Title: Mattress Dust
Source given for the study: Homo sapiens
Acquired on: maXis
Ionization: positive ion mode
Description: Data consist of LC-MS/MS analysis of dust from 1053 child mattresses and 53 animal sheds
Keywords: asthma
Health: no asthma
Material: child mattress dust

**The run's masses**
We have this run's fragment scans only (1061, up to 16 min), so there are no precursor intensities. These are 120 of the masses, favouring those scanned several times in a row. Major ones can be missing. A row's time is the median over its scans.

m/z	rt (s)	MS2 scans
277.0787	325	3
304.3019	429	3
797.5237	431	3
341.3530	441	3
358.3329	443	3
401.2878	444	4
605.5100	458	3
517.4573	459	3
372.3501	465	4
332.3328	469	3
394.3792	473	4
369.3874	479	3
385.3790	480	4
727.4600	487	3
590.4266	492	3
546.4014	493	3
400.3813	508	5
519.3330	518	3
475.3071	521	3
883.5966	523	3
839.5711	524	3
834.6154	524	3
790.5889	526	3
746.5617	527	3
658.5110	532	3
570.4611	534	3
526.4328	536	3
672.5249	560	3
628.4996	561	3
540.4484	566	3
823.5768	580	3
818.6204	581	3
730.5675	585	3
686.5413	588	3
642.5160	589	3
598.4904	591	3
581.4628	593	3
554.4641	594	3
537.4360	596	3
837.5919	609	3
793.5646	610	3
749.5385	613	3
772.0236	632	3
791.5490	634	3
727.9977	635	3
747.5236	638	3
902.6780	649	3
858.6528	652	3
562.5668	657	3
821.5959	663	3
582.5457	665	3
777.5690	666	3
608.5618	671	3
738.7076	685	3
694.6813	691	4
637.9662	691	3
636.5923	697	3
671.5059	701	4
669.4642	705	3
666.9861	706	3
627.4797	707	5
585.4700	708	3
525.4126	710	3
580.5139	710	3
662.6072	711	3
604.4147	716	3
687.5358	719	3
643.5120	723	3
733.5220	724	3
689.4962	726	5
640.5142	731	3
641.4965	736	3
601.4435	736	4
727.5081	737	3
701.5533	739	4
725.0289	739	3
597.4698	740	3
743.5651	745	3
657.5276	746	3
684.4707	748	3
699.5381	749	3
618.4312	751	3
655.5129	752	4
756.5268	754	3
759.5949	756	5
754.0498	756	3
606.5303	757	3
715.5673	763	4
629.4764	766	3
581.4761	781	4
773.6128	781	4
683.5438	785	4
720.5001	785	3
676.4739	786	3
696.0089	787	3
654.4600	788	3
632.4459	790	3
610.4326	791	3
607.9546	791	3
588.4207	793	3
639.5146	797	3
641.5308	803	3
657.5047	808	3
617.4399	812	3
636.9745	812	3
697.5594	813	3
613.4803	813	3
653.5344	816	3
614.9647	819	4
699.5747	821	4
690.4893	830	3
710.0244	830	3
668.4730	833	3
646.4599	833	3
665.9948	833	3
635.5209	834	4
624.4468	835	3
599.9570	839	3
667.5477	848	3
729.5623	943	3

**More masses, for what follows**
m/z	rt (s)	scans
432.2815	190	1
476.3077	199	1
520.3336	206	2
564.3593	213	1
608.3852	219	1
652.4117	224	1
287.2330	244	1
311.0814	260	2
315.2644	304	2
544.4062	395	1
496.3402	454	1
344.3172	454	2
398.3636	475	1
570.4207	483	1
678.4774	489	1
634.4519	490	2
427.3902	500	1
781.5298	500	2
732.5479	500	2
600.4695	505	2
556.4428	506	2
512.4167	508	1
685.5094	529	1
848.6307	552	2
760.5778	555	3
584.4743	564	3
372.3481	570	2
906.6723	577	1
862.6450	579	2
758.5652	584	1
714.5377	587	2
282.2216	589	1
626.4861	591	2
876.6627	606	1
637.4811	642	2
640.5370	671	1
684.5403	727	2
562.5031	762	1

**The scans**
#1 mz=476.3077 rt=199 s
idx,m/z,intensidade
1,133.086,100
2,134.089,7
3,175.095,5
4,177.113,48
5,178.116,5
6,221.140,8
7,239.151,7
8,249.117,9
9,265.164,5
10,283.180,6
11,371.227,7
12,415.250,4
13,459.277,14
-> [M+NH4]+ of C20H42O11, probably decaethylene glycol, OCCOCCOCCOCCOCCOCCOCCOCCOCCOCCO.
Peak assignments:
459.277 C20H43O11+ loss of NH3
415.250 C18H39O10+ loss of C2H7NO
371.227 C16H35O9+
221.140 C10H21O5+
177.113 C8H17O4+
175.095 C8H15O4+
133.086 C6H13O3+
Structure candidates for C20H42O11 [M+NH4]+, most likely first:
decaethylene glycol, OCCOCCOCCOCCOCCOCCOCCOCCOCCOCCO, p=87%
not listed, p=13%

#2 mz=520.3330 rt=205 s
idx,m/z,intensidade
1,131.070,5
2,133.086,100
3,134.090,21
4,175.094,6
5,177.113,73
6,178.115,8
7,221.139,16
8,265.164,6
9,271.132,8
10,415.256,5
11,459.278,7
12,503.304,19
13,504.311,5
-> [M+NH4]+ of C22H46O12, probably undecaethylene glycol, OCCOCCOCCOCCOCCOCCOCCOCCOCCOCCOCCO. Class: Organooxygen compounds.
Peak assignments:
503.304 C22H47O12+ loss of NH3
459.278 C20H43O11+ loss of C2H7NO
415.256 C18H39O10+
271.132 C17H19O3+
265.164 C12H25O6+
221.139 C10H21O5+
177.113 C8H17O4+
175.094 C8H15O4+
133.086 C6H13O3+
131.070 C6H11O3+
Structure candidates for C22H46O12 [M+NH4]+, most likely first:
undecaethylene glycol, OCCOCCOCCOCCOCCOCCOCCOCCOCCOCCOCCO, p=84%
not listed, p=16%

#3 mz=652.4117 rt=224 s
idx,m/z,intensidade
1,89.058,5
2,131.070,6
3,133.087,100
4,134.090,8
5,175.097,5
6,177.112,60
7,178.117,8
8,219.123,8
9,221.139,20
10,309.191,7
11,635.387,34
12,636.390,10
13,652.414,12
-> C28H58O15, [M+NH4]+: HO-PEG14-OH or an isomer (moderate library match). OCCOCCOCCOCCOCCOCCOCCOCCOCCOCCOCCOCCOCCOCCO.
Peak assignments:
652.414 precursor
635.387 C28H59O15+ loss of NH3
221.139 C10H21O5+
177.112 C8H17O4+
175.097 C8H15O4+
133.087 C6H13O3+
131.070 C6H11O3+
89.058 C4H9O2+

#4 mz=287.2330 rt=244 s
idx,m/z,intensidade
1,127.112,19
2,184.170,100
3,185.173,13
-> [M+H]+ of C15H30N2O3, probably carboxymethyl-dimethyl-[3-(octanoylamino)propyl]azanium, CCCCCCCC(=O)NCCC[N+](C)(C)CC(=O)[O-].
Peak assignments:
184.170 C11H22NO+
127.112 C8H15O+
Structure candidates for C15H30N2O3 [M+H]+, most likely first:
carboxymethyl-dimethyl-[3-(octanoylamino)propyl]azanium, CCCCCCCC(=O)NCCC[N+](C)(C)CC(=O)[O-], p=82%
not listed, p=18%

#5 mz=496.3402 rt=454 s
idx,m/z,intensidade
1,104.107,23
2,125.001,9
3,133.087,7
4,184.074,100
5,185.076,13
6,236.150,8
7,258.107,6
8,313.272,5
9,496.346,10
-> LPC 16:0, C24H50NO7P, [M+H]+; lysophosphatidylcholine by its class-specific fragments.
Peak assignments:
313.272 C19H37O3+
258.107 C8H21NO6P+
125.001 C2H6O4P+
104.107 C5H14NO+

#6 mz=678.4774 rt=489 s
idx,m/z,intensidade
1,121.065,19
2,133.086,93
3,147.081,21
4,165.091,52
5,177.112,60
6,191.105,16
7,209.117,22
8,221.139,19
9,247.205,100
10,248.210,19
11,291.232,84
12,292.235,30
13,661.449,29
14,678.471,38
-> Tentatively CCCCCCCCCc1ccc(OCCOCCOCCOCCOCCOCCOCCOCCOCCOCCO)cc1 or a related isomer (C35H64O11, [M+NH4]+).
Peak assignments:
678.471 precursor
661.449 C35H65O11+ loss of NH3
291.232 C19H31O2+
247.205 C17H27O+
221.139 C10H21O5+
209.117 C12H17O3+
191.105 C12H15O2+
177.112 C8H17O4+
165.091 C10H13O2+
147.081 C10H11O+
133.086 C6H13O3+
121.065 C8H9O+
Structure candidates for C35H64O11 [M+NH4]+, most likely first:
CCCCCCCCCc1ccc(OCCOCCOCCOCCOCCOCCOCCOCCOCCOCCO)cc1, p=27%
CCCCCCC(C)(C)c1ccc(OCCOCCOCCOCCOCCOCCOCCOCCOCCOCCO)cc1, p=16%
CC(C)CC(C)CC(C)c1ccc(OCCOCCOCCOCCOCCOCCOCCOCCOCCOCCO)cc1, p=4%
not listed, p=53%

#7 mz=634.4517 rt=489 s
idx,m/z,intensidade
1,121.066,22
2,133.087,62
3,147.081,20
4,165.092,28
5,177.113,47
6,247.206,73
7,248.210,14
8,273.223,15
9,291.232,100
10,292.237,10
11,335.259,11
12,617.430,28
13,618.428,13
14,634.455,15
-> Tentatively Nonoxynol-9, CCCCCCCCCc1ccc(OCCOCCOCCOCCOCCOCCOCCOCCOCCO)cc1 (C33H60O10, [M+NH4]+).
Peak assignments:
634.455 precursor
618.428 C32H60NO10+ loss of CH4
617.430 C33H61O10+ loss of NH3
335.259 C21H35O3+
291.232 C19H31O2+
273.223 C19H29O+
247.206 C17H27O+
177.113 C8H17O4+
165.092 C10H13O2+
147.081 C10H11O+
133.087 C6H13O3+
121.066 C8H9O+
Structure candidates for C33H60O10 [M+NH4]+, most likely first:
Nonoxynol-9, CCCCCCCCCc1ccc(OCCOCCOCCOCCOCCOCCOCCOCCOCCO)cc1, p=53%
CCC(C)CCC(CC)c1ccc(OCCOCCOCCOCCOCCOCCOCCOCCOCCO)cc1, p=7%
CCC(C)CC(C)(CC)c1ccc(OCCOCCOCCOCCOCCOCCOCCOCCOCCO)cc1, p=6%
CCCCCCC(C)(C)c1ccc(OCCOCCOCCOCCOCCOCCOCCOCCOCCO)cc1, p=5%
not listed, p=29%

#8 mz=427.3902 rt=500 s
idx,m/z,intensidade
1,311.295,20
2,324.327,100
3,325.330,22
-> Tentatively carboxymethyl-dimethyl-[3-(octadecanoylamino)propyl]azanium, CCCCCCCCCCCCCCCCCC(=O)NCCC[N+](C)(C)CC(=O)[O-] or a related isomer (C25H50N2O3, [M+H]+).
Peak assignments:
324.327 C21H42NO+
311.295 C20H39O2+

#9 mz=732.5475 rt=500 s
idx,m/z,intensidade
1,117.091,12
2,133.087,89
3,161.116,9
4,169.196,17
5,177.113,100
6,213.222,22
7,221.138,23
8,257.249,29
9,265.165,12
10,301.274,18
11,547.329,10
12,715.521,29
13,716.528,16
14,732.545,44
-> Likely CCCCCCCCCCCCOCCOCCOCCOCCOCCOCCOCCOCCOCCOCCOCCOCCO or a close isomer (C36H74O13, [M+NH4]+).
Peak assignments:
732.545 precursor
715.521 C36H75O13+ loss of NH3
547.329 C24H51O13+
301.274 C18H37O3+
265.165 C12H25O6+
257.249 C16H33O2+
221.138 C10H21O5+
213.222 C14H29O+
177.113 C8H17O4+
169.196 C12H25+
161.116 C8H17O3+
133.087 C6H13O3+
117.091 C6H13O2+

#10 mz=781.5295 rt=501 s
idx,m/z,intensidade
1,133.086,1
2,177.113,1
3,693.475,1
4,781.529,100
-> Tentatively CCCCCCCCCCCCOCCOCCOCCOCCOCCOCCOCCOCCOCCOCCOCCOCCOCCO or a related isomer (C38H78O14, [M+Na]+). Another ion of the same compound would help confirm this.
Peak assignments:
781.529 precursor
177.113 C8H17O4+
133.086 C6H13O3+

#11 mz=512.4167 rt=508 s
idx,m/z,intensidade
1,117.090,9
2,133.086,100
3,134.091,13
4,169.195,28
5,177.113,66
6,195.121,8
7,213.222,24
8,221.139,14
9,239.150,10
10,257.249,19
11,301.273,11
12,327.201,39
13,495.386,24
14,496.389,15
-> Tentatively Dodecylheptaglycol, CCCCCCCCCCCCOCCOCCOCCOCCOCCOCCOCCO or a related isomer (C26H54O8, [M+NH4]+).
Peak assignments:
496.389 C25H54NO8+ loss of CH4
495.386 C26H55O8+ loss of NH3
327.201 C14H31O8+
257.249 C16H33O2+
239.150 C10H23O6+
221.139 C10H21O5+
213.222 C14H29O+
195.121 C8H19O5+
177.113 C8H17O4+
169.195 C12H25+
133.086 C6H13O3+
117.090 C6H13O2+

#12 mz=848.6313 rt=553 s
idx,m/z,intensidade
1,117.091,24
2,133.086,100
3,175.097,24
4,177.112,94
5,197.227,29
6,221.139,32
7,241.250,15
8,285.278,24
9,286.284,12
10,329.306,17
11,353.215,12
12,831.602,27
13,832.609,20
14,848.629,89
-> Tentatively CCCCCCCCCCCCCCOCCOCCOCCOCCOCCOCCOCCOCCOCCOCCOCCOCCOCCOCCO or a related isomer (C42H86O15, [M+NH4]+).
Peak assignments:
848.629 precursor
831.602 C42H87O15+ loss of NH3
329.306 C20H41O3+
285.278 C18H37O2+
241.250 C16H33O+
221.139 C10H21O5+
197.227 C14H29+
177.112 C8H17O4+
175.097 C8H15O4+
133.086 C6H13O3+
117.091 C6H13O2+
Structure candidates for C42H86O15 [M+NH4]+, most likely first:
CCCCCCCCCCCCCCOCCOCCOCCOCCOCCOCCOCCOCCOCCOCCOCCOCCOCCOCCO, p=38%
not listed, p=62%

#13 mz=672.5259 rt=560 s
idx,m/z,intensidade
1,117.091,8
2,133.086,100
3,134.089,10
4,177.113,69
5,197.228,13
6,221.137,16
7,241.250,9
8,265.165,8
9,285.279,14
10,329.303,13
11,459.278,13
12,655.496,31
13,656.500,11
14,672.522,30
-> Tentatively CCCCCCCCCCCCCCOCCOCCOCCOCCOCCOCCOCCOCCOCCOCCO or a related isomer (C34H70O11, [M+NH4]+).
Peak assignments:
672.522 precursor
655.496 C34H71O11+ loss of NH3
459.278 C20H43O11+
329.303 C20H41O3+
285.279 C18H37O2+
265.165 C12H25O6+
241.250 C16H33O+
221.137 C10H21O5+
197.228 C14H29+
177.113 C8H17O4+
133.086 C6H13O3+
117.091 C6H13O2+

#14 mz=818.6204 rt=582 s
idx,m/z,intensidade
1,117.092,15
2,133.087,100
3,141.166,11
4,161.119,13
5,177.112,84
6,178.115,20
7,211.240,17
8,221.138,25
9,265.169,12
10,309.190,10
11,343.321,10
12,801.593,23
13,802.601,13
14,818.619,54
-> Tentatively CCCCCCCCCCCCCCCOCCOCCOCCOCCOCCOCCOCCOCCOCCOCCOCCOCCOCCO or a related isomer (C41H84O14, [M+NH4]+). Class: Organooxygen compounds.
Peak assignments:
818.619 precursor
801.593 C41H85O14+ loss of NH3
343.321 C21H43O3+
309.190 C14H29O7+
221.138 C10H21O5+
211.240 C15H31+
177.112 C8H17O4+
133.087 C6H13O3+
117.092 C6H13O2+
Structure candidates for C41H84O14 [M+NH4]+, most likely first:
CCCCCCCCCCCCCCCOCCOCCOCCOCCOCCOCCOCCOCCOCCOCCOCCOCCOCCO, p=38%
not listed, p=62%

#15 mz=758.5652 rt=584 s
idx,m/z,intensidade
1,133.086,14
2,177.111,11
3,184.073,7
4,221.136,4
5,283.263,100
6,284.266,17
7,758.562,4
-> Likely CCCCCCCCCCCCCCCC(=O)OCCOCCOCCOCCOCCOCCOCCOCCOCCOCCOCCO or a close isomer (C38H76O13, [M+NH4]+). Class: Fatty Acyls.
Peak assignments:
758.562 precursor
283.263 C18H35O2+
221.136 C10H21O5+
177.111 C8H17O4+
133.086 C6H13O3+

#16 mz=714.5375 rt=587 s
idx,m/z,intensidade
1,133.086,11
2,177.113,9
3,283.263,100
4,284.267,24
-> Likely CCCCCCCCCCCCCCCC(=O)OCCOCCOCCOCCOCCOCCOCCOCCOCCOCCO or a close isomer (C36H72O12, [M+NH4]+). Class: Fatty Acyls.
Peak assignments:
283.263 C18H35O2+
177.113 C8H17O4+
133.086 C6H13O3+

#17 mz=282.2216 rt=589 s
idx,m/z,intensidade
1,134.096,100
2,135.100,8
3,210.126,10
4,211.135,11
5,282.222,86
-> Tentatively N-phenyl-4-(2,4,4-trimethylpentan-2-yl)aniline, CC(C)(C)CC(C)(C)c1ccc(Nc2ccccc2)cc1 (C20H27N, [M+H]+).
Peak assignments:
282.222 precursor
210.126 C15H16N+ loss of C5H12
134.096 C9H12N+
Structure candidates for C20H27N [M+H]+, most likely first:
N-phenyl-4-(2,4,4-trimethylpentan-2-yl)aniline, CC(C)(C)CC(C)(C)c1ccc(Nc2ccccc2)cc1, p=58%
DBDPA, CC(C)(C)c1ccc(Nc2ccc(C(C)(C)C)cc2)cc1, p=10%
4-(2-methylheptan-2-yl)-N-phenylaniline, CCCCCC(C)(C)c1ccc(Nc2ccccc2)cc1, p=6%
not listed, p=26%

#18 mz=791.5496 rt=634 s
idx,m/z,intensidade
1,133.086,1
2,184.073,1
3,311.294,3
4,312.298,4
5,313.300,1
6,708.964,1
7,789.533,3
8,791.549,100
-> Tentatively CCCCCCCCCCCCCCCCCC(=O)OCCOCCOCCOCCOCCOCCOCCOCCOCCOCCOCCO or a related isomer (C40H80O13, [M+Na]+). Another ion of the same compound would help confirm this.
Peak assignments:
791.549 precursor
311.294 C20H39O2+
133.086 C6H13O3+

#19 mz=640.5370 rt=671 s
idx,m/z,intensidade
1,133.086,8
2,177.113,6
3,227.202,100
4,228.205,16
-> Tentatively CCCCCCCCCCCCCCCCCCOCCOCCOCCOCCOCCOCCOCCOCCO or a related isomer (C34H70O9, [M+NH4]+).
Peak assignments:
227.202 C14H27O2+
Structure candidates for C34H70O9 [M+NH4]+, most likely first:
CCCCCCCCCCCCCCCCCCOCCOCCOCCOCCOCCOCCOCCOCCO, p=39%
not listed, p=61%

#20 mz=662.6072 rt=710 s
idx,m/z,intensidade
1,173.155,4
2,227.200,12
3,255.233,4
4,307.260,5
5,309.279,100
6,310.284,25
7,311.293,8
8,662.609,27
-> Tentatively dimethyl-bis[2-[(Z)-octadec-9-enoyl]oxyethyl]azanium, CCCCCCCCC=CCCCCCCCC(=O)OCC[N+](C)(C)CCOC(=O)CCCCCCCC=CCCCCCCCC or a related isomer (C42H80NO4, [M]+).
Peak assignments:
662.609 precursor
311.293 C20H39O2+
309.279 C20H37O2+
307.260 C20H35O2+
255.233 C16H31O2+
227.200 C14H27O2+
173.155 C10H21O2+

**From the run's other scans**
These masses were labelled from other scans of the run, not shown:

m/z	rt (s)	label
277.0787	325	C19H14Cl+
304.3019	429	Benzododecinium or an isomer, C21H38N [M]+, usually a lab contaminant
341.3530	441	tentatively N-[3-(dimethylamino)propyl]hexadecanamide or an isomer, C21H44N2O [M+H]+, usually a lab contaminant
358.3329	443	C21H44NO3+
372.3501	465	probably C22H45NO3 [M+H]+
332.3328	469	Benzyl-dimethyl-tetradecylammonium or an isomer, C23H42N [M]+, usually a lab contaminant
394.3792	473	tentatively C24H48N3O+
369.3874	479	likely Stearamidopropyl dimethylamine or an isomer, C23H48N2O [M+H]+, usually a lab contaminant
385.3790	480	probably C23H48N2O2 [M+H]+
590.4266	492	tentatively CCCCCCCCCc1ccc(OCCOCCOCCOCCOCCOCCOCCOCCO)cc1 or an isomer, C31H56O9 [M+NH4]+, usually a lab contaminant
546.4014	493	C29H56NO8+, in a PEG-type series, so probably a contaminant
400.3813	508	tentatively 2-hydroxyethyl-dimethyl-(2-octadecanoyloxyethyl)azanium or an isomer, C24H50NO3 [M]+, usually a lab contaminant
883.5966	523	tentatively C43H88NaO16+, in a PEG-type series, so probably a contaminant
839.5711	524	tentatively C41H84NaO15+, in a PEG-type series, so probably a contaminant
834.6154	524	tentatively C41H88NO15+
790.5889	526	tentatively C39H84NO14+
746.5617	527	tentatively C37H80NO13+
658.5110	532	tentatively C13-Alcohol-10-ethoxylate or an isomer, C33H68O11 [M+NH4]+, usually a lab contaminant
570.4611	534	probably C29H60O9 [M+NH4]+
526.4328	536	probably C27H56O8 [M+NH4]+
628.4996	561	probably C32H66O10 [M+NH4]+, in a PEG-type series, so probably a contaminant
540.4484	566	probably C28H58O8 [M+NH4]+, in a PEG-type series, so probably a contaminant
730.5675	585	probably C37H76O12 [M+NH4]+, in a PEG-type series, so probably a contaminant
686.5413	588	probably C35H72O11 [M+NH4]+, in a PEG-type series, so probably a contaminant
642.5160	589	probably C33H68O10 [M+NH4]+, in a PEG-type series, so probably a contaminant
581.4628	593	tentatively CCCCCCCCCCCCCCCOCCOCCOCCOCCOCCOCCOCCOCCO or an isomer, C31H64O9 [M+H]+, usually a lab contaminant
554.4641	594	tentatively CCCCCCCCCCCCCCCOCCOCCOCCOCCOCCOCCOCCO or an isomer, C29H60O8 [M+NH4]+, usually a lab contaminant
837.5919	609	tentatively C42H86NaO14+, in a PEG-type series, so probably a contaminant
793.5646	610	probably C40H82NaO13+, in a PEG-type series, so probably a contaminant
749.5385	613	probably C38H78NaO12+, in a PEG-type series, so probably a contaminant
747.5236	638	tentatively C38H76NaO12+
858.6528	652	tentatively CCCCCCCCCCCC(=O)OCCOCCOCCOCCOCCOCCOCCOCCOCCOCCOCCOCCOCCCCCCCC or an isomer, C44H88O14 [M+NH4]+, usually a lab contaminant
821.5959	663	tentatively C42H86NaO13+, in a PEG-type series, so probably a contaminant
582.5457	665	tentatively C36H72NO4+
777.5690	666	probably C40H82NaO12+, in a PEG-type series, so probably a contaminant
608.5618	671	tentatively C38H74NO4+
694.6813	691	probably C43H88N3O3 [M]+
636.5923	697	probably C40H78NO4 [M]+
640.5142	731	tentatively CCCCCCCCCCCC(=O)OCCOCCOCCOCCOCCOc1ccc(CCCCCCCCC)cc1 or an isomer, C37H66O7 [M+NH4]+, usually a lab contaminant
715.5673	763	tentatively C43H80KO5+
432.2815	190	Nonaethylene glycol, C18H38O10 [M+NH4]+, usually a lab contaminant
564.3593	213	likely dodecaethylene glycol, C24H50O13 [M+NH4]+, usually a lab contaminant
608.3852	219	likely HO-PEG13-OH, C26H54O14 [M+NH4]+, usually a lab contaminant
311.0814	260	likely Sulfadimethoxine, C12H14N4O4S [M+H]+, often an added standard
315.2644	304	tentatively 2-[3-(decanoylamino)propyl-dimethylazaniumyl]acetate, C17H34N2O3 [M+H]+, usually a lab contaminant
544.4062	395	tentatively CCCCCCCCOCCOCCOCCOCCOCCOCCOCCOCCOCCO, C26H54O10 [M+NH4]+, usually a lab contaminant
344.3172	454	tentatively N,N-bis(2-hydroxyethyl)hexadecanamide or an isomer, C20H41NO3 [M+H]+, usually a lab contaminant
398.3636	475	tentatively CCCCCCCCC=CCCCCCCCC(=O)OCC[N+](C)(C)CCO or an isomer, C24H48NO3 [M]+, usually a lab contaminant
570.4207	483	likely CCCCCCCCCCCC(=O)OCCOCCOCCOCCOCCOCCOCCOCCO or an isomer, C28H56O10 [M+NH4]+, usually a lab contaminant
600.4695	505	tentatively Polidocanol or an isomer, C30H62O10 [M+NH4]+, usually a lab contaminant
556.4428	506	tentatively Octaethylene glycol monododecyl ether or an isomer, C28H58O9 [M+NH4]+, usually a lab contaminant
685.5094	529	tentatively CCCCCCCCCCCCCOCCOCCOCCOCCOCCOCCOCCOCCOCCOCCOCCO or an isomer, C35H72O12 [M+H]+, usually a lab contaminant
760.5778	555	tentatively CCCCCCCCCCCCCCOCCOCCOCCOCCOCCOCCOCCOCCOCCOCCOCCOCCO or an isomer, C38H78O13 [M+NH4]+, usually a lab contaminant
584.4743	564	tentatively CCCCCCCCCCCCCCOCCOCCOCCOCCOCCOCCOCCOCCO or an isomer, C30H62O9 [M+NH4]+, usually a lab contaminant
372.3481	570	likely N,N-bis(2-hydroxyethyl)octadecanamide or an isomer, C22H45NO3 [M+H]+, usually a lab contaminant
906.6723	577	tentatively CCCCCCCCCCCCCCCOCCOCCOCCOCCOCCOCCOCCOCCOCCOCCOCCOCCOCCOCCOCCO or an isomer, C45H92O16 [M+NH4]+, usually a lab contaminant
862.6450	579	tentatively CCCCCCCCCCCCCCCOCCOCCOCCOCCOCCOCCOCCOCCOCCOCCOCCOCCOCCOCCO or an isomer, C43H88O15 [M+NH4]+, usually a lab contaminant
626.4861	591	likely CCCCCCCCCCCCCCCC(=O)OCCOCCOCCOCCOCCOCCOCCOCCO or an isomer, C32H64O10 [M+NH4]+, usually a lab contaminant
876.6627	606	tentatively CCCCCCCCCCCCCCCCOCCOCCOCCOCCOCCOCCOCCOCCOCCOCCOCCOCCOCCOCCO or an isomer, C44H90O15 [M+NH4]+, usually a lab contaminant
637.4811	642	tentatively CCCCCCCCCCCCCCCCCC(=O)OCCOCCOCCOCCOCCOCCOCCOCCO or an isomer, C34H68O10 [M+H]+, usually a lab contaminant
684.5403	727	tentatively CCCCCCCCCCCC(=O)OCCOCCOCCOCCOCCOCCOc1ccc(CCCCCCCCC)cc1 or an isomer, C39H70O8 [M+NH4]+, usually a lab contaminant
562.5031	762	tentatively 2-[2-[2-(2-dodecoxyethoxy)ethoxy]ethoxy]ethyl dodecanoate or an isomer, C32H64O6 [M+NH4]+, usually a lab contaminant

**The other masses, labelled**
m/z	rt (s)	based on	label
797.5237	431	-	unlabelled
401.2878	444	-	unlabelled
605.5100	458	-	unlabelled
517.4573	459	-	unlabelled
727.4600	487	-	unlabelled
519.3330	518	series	probably a PEG-type polymer or detergent, in a series with steps of C2H4O
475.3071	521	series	probably a PEG-type polymer or detergent, in a series with steps of C2H4O
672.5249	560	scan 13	tentatively CCCCCCCCCCCCCCOCCOCCOCCOCCOCCOCCOCCOCCOCCOCCO or an isomer, C34H70O11 [M+NH4]+, usually a lab contaminant
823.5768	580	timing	probably [M+Na]+ of the molecule that gives 818.6204 (C41H84O14), usually a lab contaminant
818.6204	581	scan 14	tentatively CCCCCCCCCCCCCCCOCCOCCOCCOCCOCCOCCOCCOCCOCCOCCOCCOCCOCCO or an isomer, C41H84O14 [M+NH4]+, usually a lab contaminant
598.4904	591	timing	probably [M+NH4]+ of the molecule that gives 581.4628 (tentatively CCCCCCCCCCCCCCCOCCOCCOCCOCCOCCOCCOCCOCCO or an isomer), usually a lab contaminant
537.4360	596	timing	probably [M+H]+ of the molecule that gives 554.4641 (tentatively CCCCCCCCCCCCCCCOCCOCCOCCOCCOCCOCCOCCO or an isomer), usually a lab contaminant
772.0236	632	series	probably a PEG-type polymer or detergent, in a series with steps of C2H4O
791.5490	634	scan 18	tentatively CCCCCCCCCCCCCCCCCC(=O)OCCOCCOCCOCCOCCOCCOCCOCCOCCOCCOCCO or an isomer, C40H80O13 [M+Na]+, usually a lab contaminant
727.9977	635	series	probably a PEG-type polymer or detergent, in a series with steps of C2H4O
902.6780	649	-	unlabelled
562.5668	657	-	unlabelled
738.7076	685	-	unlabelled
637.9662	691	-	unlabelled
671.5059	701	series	probably a PEG-type polymer or detergent, in a series with steps of C2H4O
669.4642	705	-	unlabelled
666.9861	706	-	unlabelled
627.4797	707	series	probably a PEG-type polymer or detergent, in a series with steps of C2H4O
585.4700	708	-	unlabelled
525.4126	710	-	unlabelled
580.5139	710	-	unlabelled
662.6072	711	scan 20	tentatively dimethyl-bis[2-[(Z)-octadec-9-enoyl]oxyethyl]azanium or an isomer, C42H80NO4 [M]+, usually a lab contaminant
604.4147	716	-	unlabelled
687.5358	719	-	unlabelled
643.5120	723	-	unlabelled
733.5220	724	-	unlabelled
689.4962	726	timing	probably [M+Na]+ of the molecule that gives 684.5403 (C39H70O8), usually a lab contaminant
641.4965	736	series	probably a PEG-type polymer or detergent, in a series with steps of C2H4O
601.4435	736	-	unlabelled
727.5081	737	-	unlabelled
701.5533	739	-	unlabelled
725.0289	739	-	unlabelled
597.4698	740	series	probably a PEG-type polymer or detergent, in a series with steps of C2H4O
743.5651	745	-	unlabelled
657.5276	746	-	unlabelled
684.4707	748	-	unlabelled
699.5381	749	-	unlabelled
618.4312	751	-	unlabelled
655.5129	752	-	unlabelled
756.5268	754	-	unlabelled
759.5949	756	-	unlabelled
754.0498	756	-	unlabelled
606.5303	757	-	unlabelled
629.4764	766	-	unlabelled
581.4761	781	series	probably a PEG-type polymer or detergent, in a series with steps of C2H4O
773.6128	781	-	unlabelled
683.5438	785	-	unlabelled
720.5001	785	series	probably a PEG-type polymer or detergent, in a series with steps of C2H4O
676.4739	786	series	probably a PEG-type polymer or detergent, in a series with steps of C2H4O
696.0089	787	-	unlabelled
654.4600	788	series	probably a PEG-type polymer or detergent, in a series with steps of C2H4O
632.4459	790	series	probably a PEG-type polymer or detergent, in a series with steps of C2H4O
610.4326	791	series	probably a PEG-type polymer or detergent, in a series with steps of C2H4O
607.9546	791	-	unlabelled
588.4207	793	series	probably a PEG-type polymer or detergent, in a series with steps of C2H4O
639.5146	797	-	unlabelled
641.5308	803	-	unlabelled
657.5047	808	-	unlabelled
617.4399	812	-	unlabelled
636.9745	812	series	probably a PEG-type polymer or detergent, in a series with steps of C2H4O
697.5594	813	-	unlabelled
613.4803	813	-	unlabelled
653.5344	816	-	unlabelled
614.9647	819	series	probably a PEG-type polymer or detergent, in a series with steps of C2H4O
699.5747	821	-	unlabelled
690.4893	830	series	probably a PEG-type polymer or detergent, in a series with steps of C2H4O
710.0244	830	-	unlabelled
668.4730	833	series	probably a PEG-type polymer or detergent, in a series with steps of C2H4O
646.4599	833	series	probably a PEG-type polymer or detergent, in a series with steps of C2H4O
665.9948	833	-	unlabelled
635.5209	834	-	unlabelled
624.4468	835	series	probably a PEG-type polymer or detergent, in a series with steps of C2H4O
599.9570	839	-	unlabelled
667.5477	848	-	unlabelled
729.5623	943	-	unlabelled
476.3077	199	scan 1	likely decaethylene glycol, C20H42O11 [M+NH4]+, usually a lab contaminant
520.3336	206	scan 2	likely undecaethylene glycol, C22H46O12 [M+NH4]+, usually a lab contaminant
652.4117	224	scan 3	tentatively HO-PEG14-OH or an isomer, C28H58O15 [M+NH4]+, usually a lab contaminant
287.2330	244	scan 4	likely carboxymethyl-dimethyl-[3-(octanoylamino)propyl]azanium, C15H30N2O3 [M+H]+, usually a lab contaminant
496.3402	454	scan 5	LPC 16:0, C24H50NO7P [M+H]+
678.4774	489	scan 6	tentatively CCCCCCCCCc1ccc(OCCOCCOCCOCCOCCOCCOCCOCCOCCOCCO)cc1 or an isomer, C35H64O11 [M+NH4]+, usually a lab contaminant
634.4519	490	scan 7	tentatively Nonoxynol-9, C33H60O10 [M+NH4]+, usually a lab contaminant
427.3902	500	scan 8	tentatively carboxymethyl-dimethyl-[3-(octadecanoylamino)propyl]azanium or an isomer, C25H50N2O3 [M+H]+, usually a lab contaminant
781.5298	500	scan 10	tentatively CCCCCCCCCCCCOCCOCCOCCOCCOCCOCCOCCOCCOCCOCCOCCOCCOCCO or an isomer, C38H78O14 [M+Na]+, usually a lab contaminant
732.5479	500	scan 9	likely CCCCCCCCCCCCOCCOCCOCCOCCOCCOCCOCCOCCOCCOCCOCCOCCO or an isomer, C36H74O13 [M+NH4]+, usually a lab contaminant
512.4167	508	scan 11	tentatively Dodecylheptaglycol or an isomer, C26H54O8 [M+NH4]+, usually a lab contaminant
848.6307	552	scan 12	tentatively CCCCCCCCCCCCCCOCCOCCOCCOCCOCCOCCOCCOCCOCCOCCOCCOCCOCCOCCO or an isomer, C42H86O15 [M+NH4]+, usually a lab contaminant
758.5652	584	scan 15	likely CCCCCCCCCCCCCCCC(=O)OCCOCCOCCOCCOCCOCCOCCOCCOCCOCCOCCO or an isomer, C38H76O13 [M+NH4]+, usually a lab contaminant
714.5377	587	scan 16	likely CCCCCCCCCCCCCCCC(=O)OCCOCCOCCOCCOCCOCCOCCOCCOCCOCCO or an isomer, C36H72O12 [M+NH4]+, usually a lab contaminant
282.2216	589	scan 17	tentatively N-phenyl-4-(2,4,4-trimethylpentan-2-yl)aniline, C20H27N [M+H]+, usually a lab contaminant
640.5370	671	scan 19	tentatively CCCCCCCCCCCCCCCCCCOCCOCCOCCOCCOCCOCCOCCOCCO or an isomer, C34H70O9 [M+NH4]+, usually a lab contaminant

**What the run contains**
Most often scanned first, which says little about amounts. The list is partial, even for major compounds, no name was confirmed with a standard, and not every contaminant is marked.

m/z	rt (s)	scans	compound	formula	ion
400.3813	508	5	tentatively 2-hydroxyethyl-dimethyl-(2-octadecanoyloxyethyl)azanium or an isomer, usually a lab contaminant	C24H50NO3	[M]+
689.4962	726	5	tentatively CCCCCCCCCCCC(=O)OCCOCCOCCOCCOCCOCCOc1ccc(CCCCCCCCC)cc1 or an isomer, usually a lab contaminant	C39H70O8	probably [M+Na]+
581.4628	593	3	tentatively CCCCCCCCCCCCCCCOCCOCCOCCOCCOCCOCCOCCOCCO or an isomer, usually a lab contaminant	C31H64O9	[M+H]+
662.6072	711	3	tentatively dimethyl-bis[2-[(Z)-octadec-9-enoyl]oxyethyl]azanium or an isomer, usually a lab contaminant	C42H80NO4	[M]+
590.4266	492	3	tentatively CCCCCCCCCc1ccc(OCCOCCOCCOCCOCCOCCOCCOCCO)cc1 or an isomer, usually a lab contaminant	C31H56O9	[M+NH4]+
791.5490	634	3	tentatively CCCCCCCCCCCCCCCCCC(=O)OCCOCCOCCOCCOCCOCCOCCOCCOCCOCCOCCO or an isomer, usually a lab contaminant	C40H80O13	[M+Na]+
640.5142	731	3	tentatively CCCCCCCCCCCC(=O)OCCOCCOCCOCCOCCOc1ccc(CCCCCCCCC)cc1 or an isomer, usually a lab contaminant	C37H66O7	[M+NH4]+
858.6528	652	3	tentatively CCCCCCCCCCCC(=O)OCCOCCOCCOCCOCCOCCOCCOCCOCCOCCOCCOCCOCCCCCCCC or an isomer, usually a lab contaminant	C44H88O14	[M+NH4]+
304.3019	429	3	Benzododecinium or an isomer, usually a lab contaminant	C21H38N	[M]+
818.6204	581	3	tentatively CCCCCCCCCCCCCCCOCCOCCOCCOCCOCCOCCOCCOCCOCCOCCOCCOCCOCCO or an isomer, usually a lab contaminant	C41H84O14	[M+NH4]+
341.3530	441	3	tentatively N-[3-(dimethylamino)propyl]hexadecanamide or an isomer, usually a lab contaminant	C21H44N2O	[M+H]+
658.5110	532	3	tentatively C13-Alcohol-10-ethoxylate or an isomer, usually a lab contaminant	C33H68O11	[M+NH4]+
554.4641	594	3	tentatively CCCCCCCCCCCCCCCOCCOCCOCCOCCOCCOCCOCCO or an isomer, usually a lab contaminant	C29H60O8	[M+NH4]+
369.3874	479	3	likely Stearamidopropyl dimethylamine or an isomer, usually a lab contaminant	C23H48N2O	[M+H]+
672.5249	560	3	tentatively CCCCCCCCCCCCCCOCCOCCOCCOCCOCCOCCOCCOCCOCCOCCO or an isomer, usually a lab contaminant	C34H70O11	[M+NH4]+
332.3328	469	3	Benzyl-dimethyl-tetradecylammonium or an isomer, usually a lab contaminant	C23H42N	[M]+
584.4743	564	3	tentatively CCCCCCCCCCCCCCOCCOCCOCCOCCOCCOCCOCCOCCO or an isomer, usually a lab contaminant	C30H62O9	[M+NH4]+
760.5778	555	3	tentatively CCCCCCCCCCCCCCOCCOCCOCCOCCOCCOCCOCCOCCOCCOCCOCCOCCO or an isomer, usually a lab contaminant	C38H78O13	[M+NH4]+
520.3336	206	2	likely undecaethylene glycol, usually a lab contaminant	C22H46O12	[M+NH4]+
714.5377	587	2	likely CCCCCCCCCCCCCCCC(=O)OCCOCCOCCOCCOCCOCCOCCOCCOCCOCCO or an isomer, usually a lab contaminant	C36H72O12	[M+NH4]+
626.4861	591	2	likely CCCCCCCCCCCCCCCC(=O)OCCOCCOCCOCCOCCOCCOCCOCCO or an isomer, usually a lab contaminant	C32H64O10	[M+NH4]+
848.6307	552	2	tentatively CCCCCCCCCCCCCCOCCOCCOCCOCCOCCOCCOCCOCCOCCOCCOCCOCCOCCOCCO or an isomer, usually a lab contaminant	C42H86O15	[M+NH4]+
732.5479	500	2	likely CCCCCCCCCCCCOCCOCCOCCOCCOCCOCCOCCOCCOCCOCCOCCOCCO or an isomer, usually a lab contaminant	C36H74O13	[M+NH4]+
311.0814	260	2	likely Sulfadimethoxine, often an added standard	C12H14N4O4S	[M+H]+
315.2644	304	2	tentatively 2-[3-(decanoylamino)propyl-dimethylazaniumyl]acetate, usually a lab contaminant	C17H34N2O3	[M+H]+
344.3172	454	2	tentatively N,N-bis(2-hydroxyethyl)hexadecanamide or an isomer, usually a lab contaminant	C20H41NO3	[M+H]+
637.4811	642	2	tentatively CCCCCCCCCCCCCCCCCC(=O)OCCOCCOCCOCCOCCOCCOCCOCCO or an isomer, usually a lab contaminant	C34H68O10	[M+H]+
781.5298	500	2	tentatively CCCCCCCCCCCCOCCOCCOCCOCCOCCOCCOCCOCCOCCOCCOCCOCCOCCO or an isomer, usually a lab contaminant	C38H78O14	[M+Na]+
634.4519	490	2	tentatively Nonoxynol-9, usually a lab contaminant	C33H60O10	[M+NH4]+
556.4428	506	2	tentatively Octaethylene glycol monododecyl ether or an isomer, usually a lab contaminant	C28H58O9	[M+NH4]+
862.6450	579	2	tentatively CCCCCCCCCCCCCCCOCCOCCOCCOCCOCCOCCOCCOCCOCCOCCOCCOCCOCCOCCO or an isomer, usually a lab contaminant	C43H88O15	[M+NH4]+
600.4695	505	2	tentatively Polidocanol or an isomer, usually a lab contaminant	C30H62O10	[M+NH4]+
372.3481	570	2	likely N,N-bis(2-hydroxyethyl)octadecanamide or an isomer, usually a lab contaminant	C22H45NO3	[M+H]+
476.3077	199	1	likely decaethylene glycol, usually a lab contaminant	C20H42O11	[M+NH4]+
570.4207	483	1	likely CCCCCCCCCCCC(=O)OCCOCCOCCOCCOCCOCCOCCOCCO or an isomer, usually a lab contaminant	C28H56O10	[M+NH4]+
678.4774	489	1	tentatively CCCCCCCCCc1ccc(OCCOCCOCCOCCOCCOCCOCCOCCOCCOCCO)cc1 or an isomer, usually a lab contaminant	C35H64O11	[M+NH4]+
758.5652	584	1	likely CCCCCCCCCCCCCCCC(=O)OCCOCCOCCOCCOCCOCCOCCOCCOCCOCCOCCO or an isomer, usually a lab contaminant	C38H76O13	[M+NH4]+
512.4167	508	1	tentatively Dodecylheptaglycol or an isomer, usually a lab contaminant	C26H54O8	[M+NH4]+
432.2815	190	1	Nonaethylene glycol, usually a lab contaminant	C18H38O10	[M+NH4]+
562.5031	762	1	tentatively 2-[2-[2-(2-dodecoxyethoxy)ethoxy]ethoxy]ethyl dodecanoate or an isomer, usually a lab contaminant	C32H64O6	[M+NH4]+
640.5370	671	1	tentatively CCCCCCCCCCCCCCCCCCOCCOCCOCCOCCOCCOCCOCCOCCO or an isomer, usually a lab contaminant	C34H70O9	[M+NH4]+
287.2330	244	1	likely carboxymethyl-dimethyl-[3-(octanoylamino)propyl]azanium, usually a lab contaminant	C15H30N2O3	[M+H]+
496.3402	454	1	LPC 16:0	C24H50NO7P	[M+H]+
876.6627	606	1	tentatively CCCCCCCCCCCCCCCCOCCOCCOCCOCCOCCOCCOCCOCCOCCOCCOCCOCCOCCOCCO or an isomer, usually a lab contaminant	C44H90O15	[M+NH4]+
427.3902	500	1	tentatively carboxymethyl-dimethyl-[3-(octadecanoylamino)propyl]azanium or an isomer, usually a lab contaminant	C25H50N2O3	[M+H]+
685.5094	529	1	tentatively CCCCCCCCCCCCCOCCOCCOCCOCCOCCOCCOCCOCCOCCOCCOCCO or an isomer, usually a lab contaminant	C35H72O12	[M+H]+
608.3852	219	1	likely HO-PEG13-OH, usually a lab contaminant	C26H54O14	[M+NH4]+
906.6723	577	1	tentatively CCCCCCCCCCCCCCCOCCOCCOCCOCCOCCOCCOCCOCCOCCOCCOCCOCCOCCOCCOCCO or an isomer, usually a lab contaminant	C45H92O16	[M+NH4]+
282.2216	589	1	tentatively N-phenyl-4-(2,4,4-trimethylpentan-2-yl)aniline, usually a lab contaminant	C20H27N	[M+H]+
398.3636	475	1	tentatively CCCCCCCCC=CCCCCCCCC(=O)OCC[N+](C)(C)CCO or an isomer, usually a lab contaminant	C24H48NO3	[M]+
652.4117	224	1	tentatively HO-PEG14-OH or an isomer, usually a lab contaminant	C28H58O15	[M+NH4]+
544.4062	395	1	tentatively CCCCCCCCOCCOCCOCCOCCOCCOCCOCCOCCOCCO, usually a lab contaminant	C26H54O10	[M+NH4]+
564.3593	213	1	likely dodecaethylene glycol, usually a lab contaminant	C24H50O13	[M+NH4]+